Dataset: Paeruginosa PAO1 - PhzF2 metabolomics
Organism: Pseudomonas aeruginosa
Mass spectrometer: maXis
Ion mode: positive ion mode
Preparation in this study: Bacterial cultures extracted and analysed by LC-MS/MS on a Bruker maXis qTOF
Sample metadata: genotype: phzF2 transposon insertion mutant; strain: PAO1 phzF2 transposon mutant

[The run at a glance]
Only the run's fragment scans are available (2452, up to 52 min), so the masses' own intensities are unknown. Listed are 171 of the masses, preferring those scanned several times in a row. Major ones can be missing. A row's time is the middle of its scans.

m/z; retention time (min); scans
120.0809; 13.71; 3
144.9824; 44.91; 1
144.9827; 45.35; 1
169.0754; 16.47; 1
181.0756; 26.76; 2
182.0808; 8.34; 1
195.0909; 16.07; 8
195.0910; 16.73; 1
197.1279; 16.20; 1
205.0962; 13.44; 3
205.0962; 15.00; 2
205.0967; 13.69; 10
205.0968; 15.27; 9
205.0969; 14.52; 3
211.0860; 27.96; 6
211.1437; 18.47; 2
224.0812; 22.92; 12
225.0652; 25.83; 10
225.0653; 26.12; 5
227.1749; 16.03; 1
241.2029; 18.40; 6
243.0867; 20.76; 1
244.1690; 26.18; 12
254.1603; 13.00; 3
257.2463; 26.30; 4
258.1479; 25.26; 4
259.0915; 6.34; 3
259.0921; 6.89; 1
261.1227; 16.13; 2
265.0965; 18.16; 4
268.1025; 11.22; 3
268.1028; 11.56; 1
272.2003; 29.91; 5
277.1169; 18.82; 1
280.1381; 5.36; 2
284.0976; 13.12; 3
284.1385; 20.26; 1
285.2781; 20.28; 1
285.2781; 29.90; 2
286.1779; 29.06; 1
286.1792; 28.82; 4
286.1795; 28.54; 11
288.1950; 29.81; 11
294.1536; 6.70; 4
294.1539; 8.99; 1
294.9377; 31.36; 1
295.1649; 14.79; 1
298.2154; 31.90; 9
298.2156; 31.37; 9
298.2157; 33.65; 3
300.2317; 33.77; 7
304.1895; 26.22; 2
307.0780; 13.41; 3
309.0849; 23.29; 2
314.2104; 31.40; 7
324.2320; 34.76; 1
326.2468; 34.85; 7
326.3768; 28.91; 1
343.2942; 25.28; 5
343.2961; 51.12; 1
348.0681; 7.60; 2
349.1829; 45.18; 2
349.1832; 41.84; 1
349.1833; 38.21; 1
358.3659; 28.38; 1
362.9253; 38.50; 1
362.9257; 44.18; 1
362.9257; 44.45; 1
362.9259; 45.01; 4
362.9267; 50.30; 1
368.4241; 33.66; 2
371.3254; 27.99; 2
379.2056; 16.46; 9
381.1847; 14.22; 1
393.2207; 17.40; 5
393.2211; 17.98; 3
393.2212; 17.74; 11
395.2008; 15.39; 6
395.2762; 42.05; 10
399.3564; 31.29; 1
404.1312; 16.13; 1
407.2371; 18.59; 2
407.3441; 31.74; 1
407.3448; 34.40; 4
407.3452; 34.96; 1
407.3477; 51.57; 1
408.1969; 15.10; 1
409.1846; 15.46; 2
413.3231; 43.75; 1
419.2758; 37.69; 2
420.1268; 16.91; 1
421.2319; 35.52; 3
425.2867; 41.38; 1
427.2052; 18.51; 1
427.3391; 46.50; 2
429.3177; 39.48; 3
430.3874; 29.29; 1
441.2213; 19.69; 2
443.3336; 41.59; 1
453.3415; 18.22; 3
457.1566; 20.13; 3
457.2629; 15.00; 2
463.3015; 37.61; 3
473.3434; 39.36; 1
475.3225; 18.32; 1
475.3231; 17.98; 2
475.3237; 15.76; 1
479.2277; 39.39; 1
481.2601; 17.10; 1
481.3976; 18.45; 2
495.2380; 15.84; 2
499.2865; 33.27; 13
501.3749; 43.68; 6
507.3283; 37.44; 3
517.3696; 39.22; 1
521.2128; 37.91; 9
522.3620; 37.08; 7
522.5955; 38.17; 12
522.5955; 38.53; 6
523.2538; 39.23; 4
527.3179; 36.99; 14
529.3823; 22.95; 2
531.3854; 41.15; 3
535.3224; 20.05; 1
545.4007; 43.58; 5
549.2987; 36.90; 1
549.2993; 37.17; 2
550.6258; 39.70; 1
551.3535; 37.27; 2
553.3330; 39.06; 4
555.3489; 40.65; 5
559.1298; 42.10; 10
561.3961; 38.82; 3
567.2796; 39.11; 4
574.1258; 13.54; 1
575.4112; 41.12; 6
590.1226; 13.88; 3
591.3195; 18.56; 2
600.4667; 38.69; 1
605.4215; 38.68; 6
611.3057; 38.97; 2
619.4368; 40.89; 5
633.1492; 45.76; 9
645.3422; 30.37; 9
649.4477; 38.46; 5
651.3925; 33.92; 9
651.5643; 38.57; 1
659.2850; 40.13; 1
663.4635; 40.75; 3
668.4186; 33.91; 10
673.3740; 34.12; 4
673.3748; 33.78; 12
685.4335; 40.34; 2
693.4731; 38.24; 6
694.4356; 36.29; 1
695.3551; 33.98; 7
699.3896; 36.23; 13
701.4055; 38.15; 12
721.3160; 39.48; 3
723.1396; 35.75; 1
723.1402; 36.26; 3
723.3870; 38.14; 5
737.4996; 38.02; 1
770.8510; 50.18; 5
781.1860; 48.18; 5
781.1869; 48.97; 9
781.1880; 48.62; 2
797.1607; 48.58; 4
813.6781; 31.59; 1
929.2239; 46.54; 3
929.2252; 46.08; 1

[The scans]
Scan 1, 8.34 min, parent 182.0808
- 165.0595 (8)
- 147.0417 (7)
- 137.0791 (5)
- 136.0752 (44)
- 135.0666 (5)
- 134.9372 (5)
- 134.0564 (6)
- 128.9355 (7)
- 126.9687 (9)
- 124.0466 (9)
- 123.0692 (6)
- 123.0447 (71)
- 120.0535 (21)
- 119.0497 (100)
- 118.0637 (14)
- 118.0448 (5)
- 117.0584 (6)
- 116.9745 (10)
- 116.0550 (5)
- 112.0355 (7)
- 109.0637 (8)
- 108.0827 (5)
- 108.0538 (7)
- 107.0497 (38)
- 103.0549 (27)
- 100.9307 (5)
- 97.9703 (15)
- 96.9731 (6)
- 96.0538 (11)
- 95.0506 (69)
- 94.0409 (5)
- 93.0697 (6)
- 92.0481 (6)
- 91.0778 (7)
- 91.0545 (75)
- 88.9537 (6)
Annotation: Level 3: C9H11NO3 | [M+H]+ | Tyrosine or isomer | C(=O)(O)C(N)Cc1ccc(O)cc1. Class: Organic acids and derivatives > Carboxylic acids and derivatives.
Peak formulas, by exact mass: m/z 136.0752 C8H10NO+ loss of CH2O2; m/z 123.0447 C7H7O2+ loss of C2H5NO; m/z 119.0497 C8H7O+ loss of CH5NO2; m/z 118.0637 C8H8N+ loss of CH2O2 + H2O; m/z 109.0637 C7H9O+ loss of C2H3NO2; m/z 107.0497 C7H7O+ loss of C2H5NO2; m/z 103.0549 C8H7+ loss of CH5NO3; m/z 95.0506 C6H7O+ loss of C3H5NO2; m/z 93.0697 C7H9+ loss of C2H3NO3; m/z 91.0545 C7H7+ loss of C2H5NO3

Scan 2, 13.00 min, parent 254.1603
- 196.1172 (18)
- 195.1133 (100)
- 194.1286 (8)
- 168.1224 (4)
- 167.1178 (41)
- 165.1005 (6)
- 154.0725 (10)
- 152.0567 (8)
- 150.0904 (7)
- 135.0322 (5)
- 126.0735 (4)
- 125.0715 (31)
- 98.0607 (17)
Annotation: [M+H]+ of C11H19N5O2; a weak lead is Verpacamide A, NC(N)=NCCCC1NC(=O)C2CCCN2C1=O or something close to it. Class: Carboxylic acids and derivatives.
Peak formulas, by exact mass: m/z 195.1133 C10H15N2O2+ loss of CH5N3; m/z 194.1286 C10H16N3O+ loss of CH4N2O; m/z 167.1178 C9H15N2O+ loss of C2H5N3O; m/z 154.0725 C5H8N5O+; m/z 152.0567 C5H6N5O+; m/z 150.0904 C9H12NO+; m/z 125.0715 C6H9N2O+; m/z 98.0607 C5H8NO+
Ranked candidates for C11H19N5O2 [M+H]+: Verpacamide A, NC(N)=NCCCC1NC(=O)C2CCCN2C1=O, p=42%; not listed, p=58%

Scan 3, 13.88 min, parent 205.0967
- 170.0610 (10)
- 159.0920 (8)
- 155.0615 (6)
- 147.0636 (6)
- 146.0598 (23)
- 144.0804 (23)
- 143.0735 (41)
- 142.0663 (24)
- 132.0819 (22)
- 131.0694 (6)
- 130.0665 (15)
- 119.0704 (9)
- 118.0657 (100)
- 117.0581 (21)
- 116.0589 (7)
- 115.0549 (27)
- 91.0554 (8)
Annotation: Tryptophan, C11H12N2O2, [M+H]+, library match (level 2). SMILES NC(Cc1c[nH]c2ccccc12)C(=O)O. Class: Organoheterocyclic compounds / Indoles and derivatives.
Peak formulas, by exact mass: m/z 170.0610 C11H8NO+ loss of H2O + NH3; m/z 159.0920 C10H11N2+ tryptophan immonium; m/z 155.0615 C10H7N2+; m/z 146.0598 C9H8NO+ loss of C2H5NO; m/z 144.0804 C10H10N+ loss of CH3NO2; m/z 142.0663 C10H8N+ loss of CH5NO2; m/z 132.0819 C9H10N+ (*Cc1c[nH]c2ccccc12); m/z 130.0665 C9H8N+ indolylmethyl (quinolinium); m/z 118.0657 C8H8N+ (*c1c[nH]c2ccccc12); m/z 115.0549 C9H7+ loss of C2H6N2O2; m/z 91.0554 C7H7+

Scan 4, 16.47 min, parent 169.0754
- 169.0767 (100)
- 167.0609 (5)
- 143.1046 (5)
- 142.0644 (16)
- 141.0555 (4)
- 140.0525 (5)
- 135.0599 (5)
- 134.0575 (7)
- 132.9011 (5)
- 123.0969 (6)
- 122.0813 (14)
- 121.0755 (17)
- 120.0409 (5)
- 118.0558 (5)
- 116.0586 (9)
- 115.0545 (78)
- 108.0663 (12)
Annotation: [M+H]+ of C11H8N2; a weak lead is Norharman, c1ccc2c(c1)[nH]c1cnccc12 or something close to it. This scan alone may not settle the call.
Peak formulas, by exact mass: m/z 169.0767 C11H9N2+ precursor; m/z 142.0644 C10H8N+ loss of HCN; m/z 115.0545 C9H7+ loss of C2H2N2
Ranked candidates for C11H8N2 [M+H]+: Norharman, c1ccc2c(c1)[nH]c1cnccc12, p=18%; Carboline, c1ccc2c(c1)[nH]c1ncccc12, p=10%; not listed, p=72%

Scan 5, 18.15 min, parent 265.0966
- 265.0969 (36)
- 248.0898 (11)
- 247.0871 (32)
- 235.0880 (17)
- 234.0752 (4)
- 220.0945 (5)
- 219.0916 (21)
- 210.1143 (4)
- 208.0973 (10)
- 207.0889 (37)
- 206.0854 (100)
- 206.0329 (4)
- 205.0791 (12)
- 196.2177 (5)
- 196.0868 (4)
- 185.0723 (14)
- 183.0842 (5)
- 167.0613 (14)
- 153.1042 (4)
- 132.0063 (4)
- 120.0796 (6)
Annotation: [M+H]+ of C16H12N2O2, probably Perlolyrine, OCc1ccc(-c2nccc3c2[nH]c2ccccc23)o1.
Peak formulas, by exact mass: m/z 265.0969 C16H13N2O2+ precursor; m/z 247.0871 C16H11N2O+ loss of H2O; m/z 235.0880 C15H11N2O+ loss of CH2O; m/z 219.0916 C15H11N2+ loss of CH2O2; m/z 185.0723 C11H9N2O+ loss of C5H4O; m/z 167.0613 C11H7N2+ (*c1nccc2c1[nH]c1ccccc12)
Ranked candidates for C16H12N2O2 [M+H]+: Perlolyrine, OCc1ccc(-c2nccc3c2[nH]c2ccccc23)o1, p=72%; not listed, p=28%

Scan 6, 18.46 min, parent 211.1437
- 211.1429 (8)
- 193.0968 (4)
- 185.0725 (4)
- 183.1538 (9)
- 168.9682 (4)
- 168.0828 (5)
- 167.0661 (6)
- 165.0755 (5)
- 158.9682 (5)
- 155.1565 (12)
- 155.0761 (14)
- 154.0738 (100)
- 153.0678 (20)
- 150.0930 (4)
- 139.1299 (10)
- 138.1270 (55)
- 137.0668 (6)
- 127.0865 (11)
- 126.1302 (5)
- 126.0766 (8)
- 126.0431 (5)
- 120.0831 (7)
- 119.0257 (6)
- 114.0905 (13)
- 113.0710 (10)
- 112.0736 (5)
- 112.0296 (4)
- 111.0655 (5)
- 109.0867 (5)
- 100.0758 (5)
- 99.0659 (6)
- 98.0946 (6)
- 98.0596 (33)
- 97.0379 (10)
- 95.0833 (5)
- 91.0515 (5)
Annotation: [M+H]+ of C11H18N2O2; a weak lead is Cyclo(proline-leucine), CC(C)CC1NC(=O)C2CCCN2C1=O or something close to it. Class: Carboxylic acids and derivatives. This scan alone may not settle the call.
Peak formulas, by exact mass: m/z 211.1429 C11H19N2O2+ precursor; m/z 150.0930 C9H12NO+ loss of C2H7NO; m/z 138.1270 C9H16N+ loss of C2H3NO2; m/z 127.0865 C6H11N2O+ loss of C5H8O; m/z 114.0905 C6H12NO+ loss of C5H7NO; m/z 113.0710 C5H9N2O+ loss of C6H10O; m/z 100.0758 C5H10NO+; m/z 98.0596 C5H8NO+; m/z 91.0515 C2H7N2O2+
Ranked candidates for C11H18N2O2 [M+H]+: Cyclo(proline-leucine), CC(C)CC1NC(=O)C2CCCN2C1=O, p=32%; not listed, p=68%

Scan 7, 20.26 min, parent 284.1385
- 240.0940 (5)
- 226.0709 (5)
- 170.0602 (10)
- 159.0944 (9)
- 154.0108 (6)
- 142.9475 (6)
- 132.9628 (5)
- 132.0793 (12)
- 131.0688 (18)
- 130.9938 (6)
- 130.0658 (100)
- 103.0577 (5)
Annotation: [M+H]+, C16H17N3O2, C1(=O)NC(Cc2c[nH]c3ccccc23)C(=O)N2CCCC12, cyclo(L-Trp-L-Pro) [level 2] A positional isomer or stereoisomer could give the same spectrum. Compound class: Carboxylic acids and derivatives.
Peak formulas, by exact mass: m/z 170.0602 C11H8NO+; m/z 132.0793 C9H10N+ (*Cc1c[nH]c2ccccc12); m/z 130.0658 C9H8N+ indolylmethyl (quinolinium)

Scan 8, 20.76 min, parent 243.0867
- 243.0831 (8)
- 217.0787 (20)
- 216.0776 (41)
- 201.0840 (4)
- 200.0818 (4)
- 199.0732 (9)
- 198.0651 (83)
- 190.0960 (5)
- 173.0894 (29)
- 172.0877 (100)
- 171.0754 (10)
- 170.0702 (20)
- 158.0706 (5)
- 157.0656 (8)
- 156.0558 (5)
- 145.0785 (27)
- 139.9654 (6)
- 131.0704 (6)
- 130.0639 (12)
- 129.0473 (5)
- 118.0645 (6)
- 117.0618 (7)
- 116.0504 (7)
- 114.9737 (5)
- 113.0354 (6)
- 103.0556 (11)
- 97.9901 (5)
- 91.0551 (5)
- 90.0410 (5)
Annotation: C12H10N4O2, seen as [M+H]+. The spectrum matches lumichrome, Cc1cc2nc3[nH]c(=O)[nH]c(=O)c3nc2cc1C (MSI level 2). Belongs to Organoheterocyclic compounds / Pteridines and derivatives.
Peak formulas, by exact mass: m/z 216.0776 C11H10N3O2+ loss of HCN; m/z 200.0818 C11H10N3O+ loss of HNCO; m/z 198.0651 C11H8N3O+ loss of CH3NO; m/z 172.0877 C10H10N3+ loss of C2HNO2; m/z 170.0702 C10H8N3+ loss of C2H3NO2; m/z 130.0639 C9H8N+; m/z 118.0645 C8H8N+; m/z 103.0556 C8H7+; m/z 91.0551 C7H7+

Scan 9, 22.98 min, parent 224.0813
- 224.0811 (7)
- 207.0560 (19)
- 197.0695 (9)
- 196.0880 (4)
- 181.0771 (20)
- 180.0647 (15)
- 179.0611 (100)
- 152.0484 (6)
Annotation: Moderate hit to phenazine-1-carboxamide, NC(=O)c1cccc2nc3ccccc3nc12; C13H9N3O as [M+H]+. The formula is firmer than the structure. (Diazanaphthalenes).
Peak formulas, by exact mass: m/z 224.0811 C13H10N3O+ precursor; m/z 207.0560 C13H7N2O+ loss of NH3; m/z 197.0695 C12H9N2O+ loss of HCN; m/z 179.0611 C12H7N2+ loss of CH3NO; m/z 152.0484 C11H6N+ loss of C2H4N2O

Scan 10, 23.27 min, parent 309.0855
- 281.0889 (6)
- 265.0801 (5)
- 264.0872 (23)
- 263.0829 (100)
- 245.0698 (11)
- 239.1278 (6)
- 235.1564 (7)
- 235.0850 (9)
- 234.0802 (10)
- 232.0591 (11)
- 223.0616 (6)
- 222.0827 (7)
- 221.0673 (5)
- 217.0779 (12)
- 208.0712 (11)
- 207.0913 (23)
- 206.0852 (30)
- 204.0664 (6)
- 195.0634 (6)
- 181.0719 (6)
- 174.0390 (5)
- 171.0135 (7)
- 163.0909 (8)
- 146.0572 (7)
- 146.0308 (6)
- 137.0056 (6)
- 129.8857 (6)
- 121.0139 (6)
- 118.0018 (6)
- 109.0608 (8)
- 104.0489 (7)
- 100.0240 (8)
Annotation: Tentatively Flazin, O=C(O)c1cc2c([nH]c3ccccc32)c(-c2ccc(CO)o2)n1 (C17H12N2O4, [M+H]+). This scan alone may not settle the call.
Peak formulas, by exact mass: m/z 263.0829 C16H11N2O2+ loss of CH2O2; m/z 245.0698 C16H9N2O+ loss of CH2O2 + H2O; m/z 235.0850 C15H11N2O+ loss of C2H2O3; m/z 232.0591 C12H10NO4+ loss of C5H3N; m/z 217.0779 C15H9N2+ loss of C2H4O4; m/z 207.0913 C14H11N2+; m/z 204.0664 C11H10NO3+; m/z 104.0489 C7H6N+
Ranked candidates for C17H12N2O4 [M+H]+: Flazin, O=C(O)c1cc2c([nH]c3ccccc32)c(-c2ccc(CO)o2)n1, p=55%; not listed, p=45%

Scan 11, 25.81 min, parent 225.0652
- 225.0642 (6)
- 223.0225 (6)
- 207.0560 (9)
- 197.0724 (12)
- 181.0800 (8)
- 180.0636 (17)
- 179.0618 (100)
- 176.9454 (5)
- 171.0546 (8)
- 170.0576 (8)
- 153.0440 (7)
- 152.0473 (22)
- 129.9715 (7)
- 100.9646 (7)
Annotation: [M+H]+ of phenazine-1-carboxylic acid (C13H8N2O2); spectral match. O=C(O)c1cccc2nc3ccccc3nc12 No standard was run, so an isomer is possible. (Organoheterocyclic compounds > Diazanaphthalenes).
Peak formulas, by exact mass: m/z 225.0642 C13H9N2O2+ precursor; m/z 207.0560 C13H7N2O+ loss of H2O; m/z 197.0724 C12H9N2O+ loss of CO; m/z 179.0618 C12H7N2+ loss of CH2O2; m/z 171.0546 C10H7N2O+ loss of C3H2O

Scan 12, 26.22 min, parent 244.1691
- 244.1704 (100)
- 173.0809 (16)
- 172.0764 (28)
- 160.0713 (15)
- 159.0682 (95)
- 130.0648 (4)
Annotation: HHQ, CCCCCCCc1cc(=O)c2ccccc2[nH]1; C16H21NO, [M+H]+. No standard was run. Class: Quinolines and derivatives.
Peak formulas, by exact mass: m/z 244.1704 C16H22NO+ precursor; m/z 172.0764 C11H10NO+ (*CCc1cc(=O)c2ccccc2[nH]1); m/z 130.0648 C9H8N+
Ranked candidates for C16H21NO [M+H]+: HHQ, CCCCCCCc1cc(=O)c2ccccc2[nH]1, p=99%; not listed, p=1%

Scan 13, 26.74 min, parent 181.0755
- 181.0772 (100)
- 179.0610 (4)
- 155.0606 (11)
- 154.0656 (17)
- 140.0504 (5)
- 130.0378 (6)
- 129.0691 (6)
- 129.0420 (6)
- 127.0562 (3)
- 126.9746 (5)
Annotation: Tentatively 1,10-Phenanthroline, c1cnc2c(c1)ccc1cccnc12 (C12H8N2, [M+H]+).
Peak formulas, by exact mass: m/z 181.0772 C12H9N2+ precursor; m/z 155.0606 C10H7N2+ loss of C2H2; m/z 154.0656 C11H8N+ loss of HCN; m/z 140.0504 C10H6N+ loss of C2H3N
Ranked candidates for C12H8N2 [M+H]+: 1,10-Phenanthroline, c1cnc2c(c1)ccc1cccnc12, p=55%; not listed, p=45%

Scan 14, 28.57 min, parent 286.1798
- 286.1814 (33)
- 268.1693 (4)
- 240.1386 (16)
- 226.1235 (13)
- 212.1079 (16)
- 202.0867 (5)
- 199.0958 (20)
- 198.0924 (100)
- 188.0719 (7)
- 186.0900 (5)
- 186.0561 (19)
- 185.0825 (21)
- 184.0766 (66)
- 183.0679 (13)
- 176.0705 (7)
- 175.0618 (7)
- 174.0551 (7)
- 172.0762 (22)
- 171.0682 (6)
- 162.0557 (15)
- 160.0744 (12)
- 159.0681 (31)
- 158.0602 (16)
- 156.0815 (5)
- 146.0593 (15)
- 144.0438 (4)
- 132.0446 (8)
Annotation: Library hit: CCCCCC=CCc1c(C)c(O)c2ccccc2[n+]1[O-]; C18H23NO2; [M+H]+.
Peak formulas, by exact mass: m/z 286.1814 C18H24NO2+ precursor; m/z 268.1693 C18H22NO+ loss of H2O; m/z 240.1386 C16H18NO+ loss of C2H6O; m/z 226.1235 C15H16NO+ loss of C3H8O; m/z 212.1079 C14H14NO+ loss of C4H10O; m/z 202.0867 C12H12NO2+ loss of C6H12; m/z 198.0924 C13H12NO+ loss of C5H12O; m/z 188.0719 C11H10NO2+ (*Cc1c(C)c(O)c2ccccc2[n+]1[O-]); m/z 186.0900 C12H12NO+; m/z 186.0561 C11H8NO2+; m/z 184.0766 C12H10NO+; m/z 176.0705 C10H10NO2+ (*c1c(C)c(O)c2ccccc2[n+]1[O-]); m/z 174.0551 C10H8NO2+ (*c1c(C)c(O)c2ccccc2[n+]1[O-]); m/z 172.0762 C11H10NO+; m/z 162.0557 C9H8NO2+; m/z 158.0602 C10H8NO+; m/z 156.0815 C11H10N+; m/z 146.0593 C9H8NO+; m/z 144.0438 C9H6NO+; m/z 132.0446 C8H6NO+

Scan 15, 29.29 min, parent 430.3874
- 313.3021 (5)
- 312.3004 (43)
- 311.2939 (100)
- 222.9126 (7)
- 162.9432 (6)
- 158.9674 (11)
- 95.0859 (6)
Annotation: [M]+ of C25H52NO4; a weak lead is bis(2-hydroxyethyl)-methyl-(2-octadecanoyloxyethyl)azanium, CCCCCCCCCCCCCCCCCC(=O)OCC[N+](C)(CCO)CCO or something close to it.
Peak formulas, by exact mass: m/z 311.2939 C20H39O2+; m/z 95.0859 C7H11+

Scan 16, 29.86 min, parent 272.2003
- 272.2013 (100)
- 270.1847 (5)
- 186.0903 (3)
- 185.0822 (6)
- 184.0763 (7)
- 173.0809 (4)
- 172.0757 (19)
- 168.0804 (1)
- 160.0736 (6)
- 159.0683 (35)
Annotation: Tentatively 2-Nonylquinolin-4(1h)-One, CCCCCCCCCc1cc(=O)c2ccccc2[nH]1 (C18H25NO, [M+H]+). Class: Quinolines and derivatives.
Peak formulas, by exact mass: m/z 272.2013 C18H26NO+ precursor; m/z 186.0903 C12H12NO+ loss of C6H14; m/z 172.0757 C11H10NO+
Ranked candidates for C18H25NO [M+H]+: 2-Nonylquinolin-4(1h)-One, CCCCCCCCCc1cc(=O)c2ccccc2[nH]1, p=65%; 3-methyl-2-octyl-1H-quinolin-4-one, CCCCCCCCc1[nH]c2ccccc2c(=O)c1C, p=4%; not listed, p=31%

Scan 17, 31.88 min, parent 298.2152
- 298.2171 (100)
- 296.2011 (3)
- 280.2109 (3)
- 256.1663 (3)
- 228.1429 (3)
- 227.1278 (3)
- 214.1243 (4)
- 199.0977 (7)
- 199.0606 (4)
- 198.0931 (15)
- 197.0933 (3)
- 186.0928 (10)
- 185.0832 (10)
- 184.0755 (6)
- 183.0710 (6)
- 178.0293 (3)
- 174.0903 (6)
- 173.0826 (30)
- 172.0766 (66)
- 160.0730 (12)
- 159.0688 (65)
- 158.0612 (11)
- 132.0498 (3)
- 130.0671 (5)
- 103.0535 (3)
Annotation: [M+H]+ of C20H27NO; a weak lead is CCCCCCCCC=CCc1cc(=O)c2ccccc2[nH]1 or something close to it. Class: Quinolines and derivatives.
Peak formulas, by exact mass: m/z 298.2171 C20H28NO+ precursor; m/z 214.1243 C14H16NO+ loss of C6H12; m/z 198.0931 C13H12NO+; m/z 186.0928 C12H12NO+; m/z 184.0755 C12H10NO+; m/z 174.0903 C11H12NO+; m/z 172.0766 C11H10NO+; m/z 158.0612 C10H8NO+; m/z 103.0535 C8H7+

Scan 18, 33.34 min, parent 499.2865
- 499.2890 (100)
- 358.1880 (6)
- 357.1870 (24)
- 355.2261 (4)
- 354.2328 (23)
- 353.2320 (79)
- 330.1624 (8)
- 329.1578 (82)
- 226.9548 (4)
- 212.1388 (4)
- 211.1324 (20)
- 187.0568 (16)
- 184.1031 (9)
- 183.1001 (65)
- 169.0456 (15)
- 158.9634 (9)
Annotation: [M+Na]+ of C24H44O9; a weak lead is CCCCCCCC(CC(=O)O)OC(=O)CC(CCCCC)OC1OC(C)C(O)C(O)C1O or something close to it. Class: Fatty Acyls.
Peak formulas, by exact mass: m/z 499.2890 C24H44NaO9+ precursor; m/z 357.1870 C16H30NaO7+; m/z 187.0568 C6H12NaO5+; m/z 169.0456 C6H10NaO4+
Ranked candidates for C24H44O9 [M+Na]+: CCCCCCCC(CC(=O)O)OC(=O)CC(CCCCC)OC1OC(C)C(O)C(O)C1O, p=14%; CCCCCCCC(CC(=O)OC(CCCCC)CC(=O)O)OC1OC(C)C(O)C(O)C1O (in silico), p=5%; not listed, p=81%

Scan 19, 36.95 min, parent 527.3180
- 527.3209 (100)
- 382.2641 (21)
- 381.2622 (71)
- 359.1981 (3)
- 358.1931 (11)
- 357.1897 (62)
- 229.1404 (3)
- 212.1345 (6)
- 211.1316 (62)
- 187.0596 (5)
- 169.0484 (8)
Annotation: Likely Rha-C10-C10, CCCCCCCC(CC(=O)O)OC(=O)CC(CCCCCCC)OC1OC(C)C(O)C(O)C1O or a close isomer (C26H48O9, [M+Na]+). Class: Fatty Acyls.
Peak formulas, by exact mass: m/z 527.3209 C26H48NaO9+ precursor; m/z 381.2622 C20H38NaO5+; m/z 229.1404 C10H22NaO4+

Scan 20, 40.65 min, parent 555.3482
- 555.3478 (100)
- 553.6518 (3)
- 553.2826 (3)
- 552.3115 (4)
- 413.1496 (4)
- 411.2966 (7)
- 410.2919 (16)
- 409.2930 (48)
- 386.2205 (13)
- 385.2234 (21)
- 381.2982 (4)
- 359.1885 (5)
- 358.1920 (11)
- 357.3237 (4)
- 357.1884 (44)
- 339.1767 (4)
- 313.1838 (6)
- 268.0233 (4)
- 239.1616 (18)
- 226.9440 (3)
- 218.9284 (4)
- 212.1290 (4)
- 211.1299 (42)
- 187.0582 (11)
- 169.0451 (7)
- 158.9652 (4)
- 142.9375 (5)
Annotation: [M+Na]+ of C28H52O9; a weak lead is CCCCCCCCCC(CC(=O)O)OC(=O)CC(CCCCCCC)OC1OC(C)C(O)C(O)C1O or something close to it. Class: Fatty Acyls.
Peak formulas, by exact mass: m/z 555.3478 C28H52NaO9+ precursor; m/z 409.2930 C22H42NaO5+; m/z 339.1767 C16H28NaO6+; m/z 313.1838 C13H29O8+; m/z 239.1616 C12H24NaO3+; m/z 211.1299 C10H20NaO3+; m/z 187.0582 C6H12NaO5+
Ranked candidates for C28H52O9 [M+Na]+: CCCCCCCCCC(CC(=O)O)OC(=O)CC(CCCCCCC)OC1OC(C)C(O)C(O)C1O, p=40%; CCCCCCCCCC(CC(=O)OC(CCCCCCC)CC(=O)O)OC1OC(C)C(O)C(O)C1O, p=15%; not listed, p=45%

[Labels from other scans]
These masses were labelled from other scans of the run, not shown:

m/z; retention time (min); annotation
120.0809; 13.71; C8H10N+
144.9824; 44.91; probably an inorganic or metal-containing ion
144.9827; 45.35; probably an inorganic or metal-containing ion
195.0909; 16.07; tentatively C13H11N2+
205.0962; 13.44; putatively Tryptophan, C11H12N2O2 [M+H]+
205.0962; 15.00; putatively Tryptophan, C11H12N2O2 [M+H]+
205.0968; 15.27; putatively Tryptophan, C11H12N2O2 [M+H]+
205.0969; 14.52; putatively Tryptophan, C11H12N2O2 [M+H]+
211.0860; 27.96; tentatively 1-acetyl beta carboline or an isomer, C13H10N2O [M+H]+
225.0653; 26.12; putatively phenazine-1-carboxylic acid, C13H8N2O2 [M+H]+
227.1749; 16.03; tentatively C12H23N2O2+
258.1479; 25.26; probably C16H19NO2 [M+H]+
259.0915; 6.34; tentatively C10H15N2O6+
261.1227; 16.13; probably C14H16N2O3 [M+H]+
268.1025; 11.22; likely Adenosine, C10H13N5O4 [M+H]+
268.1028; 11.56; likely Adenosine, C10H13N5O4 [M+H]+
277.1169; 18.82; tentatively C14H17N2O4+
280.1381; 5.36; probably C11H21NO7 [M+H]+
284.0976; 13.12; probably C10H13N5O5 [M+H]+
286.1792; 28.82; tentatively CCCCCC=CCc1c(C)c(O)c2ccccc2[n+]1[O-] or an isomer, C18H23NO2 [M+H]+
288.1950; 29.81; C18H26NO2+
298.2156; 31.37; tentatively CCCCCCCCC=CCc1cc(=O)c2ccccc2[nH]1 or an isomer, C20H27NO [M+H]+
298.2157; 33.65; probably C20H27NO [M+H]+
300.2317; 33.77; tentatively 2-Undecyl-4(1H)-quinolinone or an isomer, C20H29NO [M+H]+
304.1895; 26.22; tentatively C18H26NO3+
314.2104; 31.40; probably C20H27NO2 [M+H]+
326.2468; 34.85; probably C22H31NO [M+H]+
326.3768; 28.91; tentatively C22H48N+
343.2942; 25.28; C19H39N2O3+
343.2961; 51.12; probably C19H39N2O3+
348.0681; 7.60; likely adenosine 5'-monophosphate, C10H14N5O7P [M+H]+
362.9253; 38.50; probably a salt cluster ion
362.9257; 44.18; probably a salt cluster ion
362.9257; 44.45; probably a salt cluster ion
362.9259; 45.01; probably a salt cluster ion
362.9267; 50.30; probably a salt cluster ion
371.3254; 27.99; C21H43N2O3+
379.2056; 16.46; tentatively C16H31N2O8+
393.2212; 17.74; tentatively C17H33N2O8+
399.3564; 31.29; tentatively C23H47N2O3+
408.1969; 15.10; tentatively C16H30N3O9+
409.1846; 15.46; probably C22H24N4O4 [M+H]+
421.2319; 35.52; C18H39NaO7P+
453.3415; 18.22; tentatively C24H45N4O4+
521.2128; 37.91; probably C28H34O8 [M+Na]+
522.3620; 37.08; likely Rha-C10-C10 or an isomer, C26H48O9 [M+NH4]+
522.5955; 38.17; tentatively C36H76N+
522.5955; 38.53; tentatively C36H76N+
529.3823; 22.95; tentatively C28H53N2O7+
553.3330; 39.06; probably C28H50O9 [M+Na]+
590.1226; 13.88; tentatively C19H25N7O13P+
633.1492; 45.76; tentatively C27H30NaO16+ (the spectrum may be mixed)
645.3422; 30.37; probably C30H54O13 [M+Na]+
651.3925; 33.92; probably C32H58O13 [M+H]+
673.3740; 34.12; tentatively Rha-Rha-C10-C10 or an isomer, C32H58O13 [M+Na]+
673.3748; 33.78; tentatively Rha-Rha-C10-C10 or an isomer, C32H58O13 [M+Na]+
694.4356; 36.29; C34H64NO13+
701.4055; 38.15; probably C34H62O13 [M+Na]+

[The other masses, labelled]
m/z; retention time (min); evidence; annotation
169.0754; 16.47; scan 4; tentatively Norharman or an isomer, C11H8N2 [M+H]+
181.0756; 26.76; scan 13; tentatively 1,10-Phenanthroline, C12H8N2 [M+H]+, usually a lab contaminant
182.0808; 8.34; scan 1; tentatively Tyrosine or an isomer, C9H11NO3 [M+H]+
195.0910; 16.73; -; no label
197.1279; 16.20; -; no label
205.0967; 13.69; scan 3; putatively Tryptophan, C11H12N2O2 [M+H]+
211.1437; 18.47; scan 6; tentatively Cyclo(proline-leucine) or an isomer, C11H18N2O2 [M+H]+
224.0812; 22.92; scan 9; tentatively phenazine-1-carboxamide or an isomer, C13H9N3O [M+H]+
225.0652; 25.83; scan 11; putatively phenazine-1-carboxylic acid, C13H8N2O2 [M+H]+
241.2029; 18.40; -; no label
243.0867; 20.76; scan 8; putatively lumichrome, C12H10N4O2 [M+H]+
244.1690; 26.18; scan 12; HHQ, C16H21NO [M+H]+
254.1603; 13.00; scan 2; tentatively Verpacamide A or an isomer, C11H19N5O2 [M+H]+
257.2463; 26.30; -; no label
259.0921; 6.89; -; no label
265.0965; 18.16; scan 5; likely Perlolyrine, C16H12N2O2 [M+H]+
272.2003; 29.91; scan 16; tentatively 2-Nonylquinolin-4(1h)-One, C18H25NO [M+H]+
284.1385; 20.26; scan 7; putatively cyclo(L-Trp-L-Pro), C16H17N3O2 [M+H]+
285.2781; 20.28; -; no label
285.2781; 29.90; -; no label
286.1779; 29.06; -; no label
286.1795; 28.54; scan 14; putatively CCCCCC=CCc1c(C)c(O)c2ccccc2[n+]1[O-], C18H23NO2 [M+H]+
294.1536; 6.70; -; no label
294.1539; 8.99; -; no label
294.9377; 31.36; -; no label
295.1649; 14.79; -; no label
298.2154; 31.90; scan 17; tentatively CCCCCCCCC=CCc1cc(=O)c2ccccc2[nH]1 or an isomer, C20H27NO [M+H]+
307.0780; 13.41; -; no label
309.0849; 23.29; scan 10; tentatively Flazin, C17H12N2O4 [M+H]+
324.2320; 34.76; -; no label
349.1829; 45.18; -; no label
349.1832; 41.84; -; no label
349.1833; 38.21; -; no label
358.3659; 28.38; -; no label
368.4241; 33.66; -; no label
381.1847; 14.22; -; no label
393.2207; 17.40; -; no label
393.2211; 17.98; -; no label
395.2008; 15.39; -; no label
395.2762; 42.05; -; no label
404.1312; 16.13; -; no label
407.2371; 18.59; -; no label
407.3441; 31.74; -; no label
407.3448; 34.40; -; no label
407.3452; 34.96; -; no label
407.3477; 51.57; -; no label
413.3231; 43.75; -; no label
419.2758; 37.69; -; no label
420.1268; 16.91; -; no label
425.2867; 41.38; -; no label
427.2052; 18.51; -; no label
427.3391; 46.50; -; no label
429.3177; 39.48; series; likely a PEG-type polymer or detergent, one of a series 44.026 Da apart in neutral mass
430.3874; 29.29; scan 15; tentatively bis(2-hydroxyethyl)-methyl-(2-octadecanoyloxyethyl)azanium or an isomer, C25H52NO4 [M]+, usually a lab contaminant
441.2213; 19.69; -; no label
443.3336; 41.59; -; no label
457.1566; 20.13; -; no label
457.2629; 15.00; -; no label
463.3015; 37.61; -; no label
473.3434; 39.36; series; likely a PEG-type polymer or detergent, one of a series 44.026 Da apart in neutral mass
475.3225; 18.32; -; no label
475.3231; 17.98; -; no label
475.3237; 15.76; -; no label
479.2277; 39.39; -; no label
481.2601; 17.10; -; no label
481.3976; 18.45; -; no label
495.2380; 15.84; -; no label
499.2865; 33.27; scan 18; tentatively CCCCCCCC(CC(=O)O)OC(=O)CC(CCCCC)OC1OC(C)C(O)C(O)C1O or an isomer, C24H44O9 [M+Na]+
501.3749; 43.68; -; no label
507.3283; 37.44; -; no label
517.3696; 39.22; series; likely a PEG-type polymer or detergent, one of a series 44.026 Da apart in neutral mass
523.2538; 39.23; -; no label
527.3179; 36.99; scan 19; likely Rha-C10-C10 or an isomer, C26H48O9 [M+Na]+
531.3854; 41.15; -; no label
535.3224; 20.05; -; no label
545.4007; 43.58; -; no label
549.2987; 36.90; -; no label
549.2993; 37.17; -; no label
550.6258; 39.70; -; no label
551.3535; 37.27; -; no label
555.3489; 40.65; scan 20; tentatively CCCCCCCCCC(CC(=O)O)OC(=O)CC(CCCCCCC)OC1OC(C)C(O)C(O)C1O or an isomer, C28H52O9 [M+Na]+
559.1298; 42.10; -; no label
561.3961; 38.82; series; likely a PEG-type polymer or detergent, one of a series 44.026 Da apart in neutral mass
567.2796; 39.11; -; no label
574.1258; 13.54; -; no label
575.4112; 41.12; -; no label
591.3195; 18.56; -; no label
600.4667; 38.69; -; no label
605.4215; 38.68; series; likely a PEG-type polymer or detergent, one of a series 44.026 Da apart in neutral mass
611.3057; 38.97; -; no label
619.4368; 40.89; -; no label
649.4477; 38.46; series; likely a PEG-type polymer or detergent, one of a series 44.026 Da apart in neutral mass
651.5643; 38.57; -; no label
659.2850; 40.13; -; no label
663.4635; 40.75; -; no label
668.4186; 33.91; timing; probably [M+NH4]+ of the molecule that gives 651.3925 (C32H58O13)
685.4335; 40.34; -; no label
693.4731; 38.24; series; likely a PEG-type polymer or detergent, one of a series 44.026 Da apart in neutral mass
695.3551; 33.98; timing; probably [M+2Na-H]+ of the molecule that gives 651.3925 (C32H58O13)
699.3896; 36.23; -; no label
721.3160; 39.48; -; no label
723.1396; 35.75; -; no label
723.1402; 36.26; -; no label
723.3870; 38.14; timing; probably [M+2Na-H]+ of the molecule that gives 701.4055 (C34H62O13)
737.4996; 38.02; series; likely a PEG-type polymer or detergent, one of a series 44.026 Da apart in neutral mass
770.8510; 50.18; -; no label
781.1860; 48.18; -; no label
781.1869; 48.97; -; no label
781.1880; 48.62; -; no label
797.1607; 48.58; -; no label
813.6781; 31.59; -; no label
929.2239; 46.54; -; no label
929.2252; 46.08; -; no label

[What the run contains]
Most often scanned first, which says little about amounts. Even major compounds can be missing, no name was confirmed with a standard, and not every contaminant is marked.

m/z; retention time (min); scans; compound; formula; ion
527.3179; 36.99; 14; likely Rha-C10-C10 or an isomer; C26H48O9; [M+Na]+
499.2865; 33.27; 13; tentatively CCCCCCCC(CC(=O)O)OC(=O)CC(CCCCC)OC1OC(C)C(O)C(O)C1O or an isomer; C24H44O9; [M+Na]+
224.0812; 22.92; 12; tentatively phenazine-1-carboxamide or an isomer; C13H9N3O; [M+H]+
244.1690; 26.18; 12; HHQ; C16H21NO; [M+H]+
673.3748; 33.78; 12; tentatively Rha-Rha-C10-C10 or an isomer; C32H58O13; [M+Na]+
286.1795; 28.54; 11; putatively CCCCCC=CCc1c(C)c(O)c2ccccc2[n+]1[O-]; C18H23NO2; [M+H]+
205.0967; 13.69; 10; putatively Tryptophan; C11H12N2O2; [M+H]+
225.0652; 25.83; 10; putatively phenazine-1-carboxylic acid; C13H8N2O2; [M+H]+
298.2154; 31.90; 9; tentatively CCCCCCCCC=CCc1cc(=O)c2ccccc2[nH]1 or an isomer; C20H27NO; [M+H]+
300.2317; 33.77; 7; tentatively 2-Undecyl-4(1H)-quinolinone or an isomer; C20H29NO; [M+H]+
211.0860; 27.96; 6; tentatively 1-acetyl beta carboline or an isomer; C13H10N2O; [M+H]+
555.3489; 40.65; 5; tentatively CCCCCCCCCC(CC(=O)O)OC(=O)CC(CCCCCCC)OC1OC(C)C(O)C(O)C1O or an isomer; C28H52O9; [M+Na]+
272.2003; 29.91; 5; tentatively 2-Nonylquinolin-4(1h)-One; C18H25NO; [M+H]+
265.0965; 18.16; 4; likely Perlolyrine; C16H12N2O2; [M+H]+
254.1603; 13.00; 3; tentatively Verpacamide A or an isomer; C11H19N5O2; [M+H]+
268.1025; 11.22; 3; likely Adenosine; C10H13N5O4; [M+H]+
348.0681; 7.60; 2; likely adenosine 5'-monophosphate; C10H14N5O7P; [M+H]+
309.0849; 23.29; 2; tentatively Flazin; C17H12N2O4; [M+H]+
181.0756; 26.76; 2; tentatively 1,10-Phenanthroline, usually a lab contaminant; C12H8N2; [M+H]+
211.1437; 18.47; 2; tentatively Cyclo(proline-leucine) or an isomer; C11H18N2O2; [M+H]+
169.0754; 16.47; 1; tentatively Norharman or an isomer; C11H8N2; [M+H]+
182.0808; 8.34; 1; tentatively Tyrosine or an isomer; C9H11NO3; [M+H]+
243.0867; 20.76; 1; putatively lumichrome; C12H10N4O2; [M+H]+
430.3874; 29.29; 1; tentatively bis(2-hydroxyethyl)-methyl-(2-octadecanoyloxyethyl)azanium or an isomer, usually a lab contaminant; C25H52NO4; [M]+
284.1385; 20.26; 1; putatively cyclo(L-Trp-L-Pro); C16H17N3O2; [M+H]+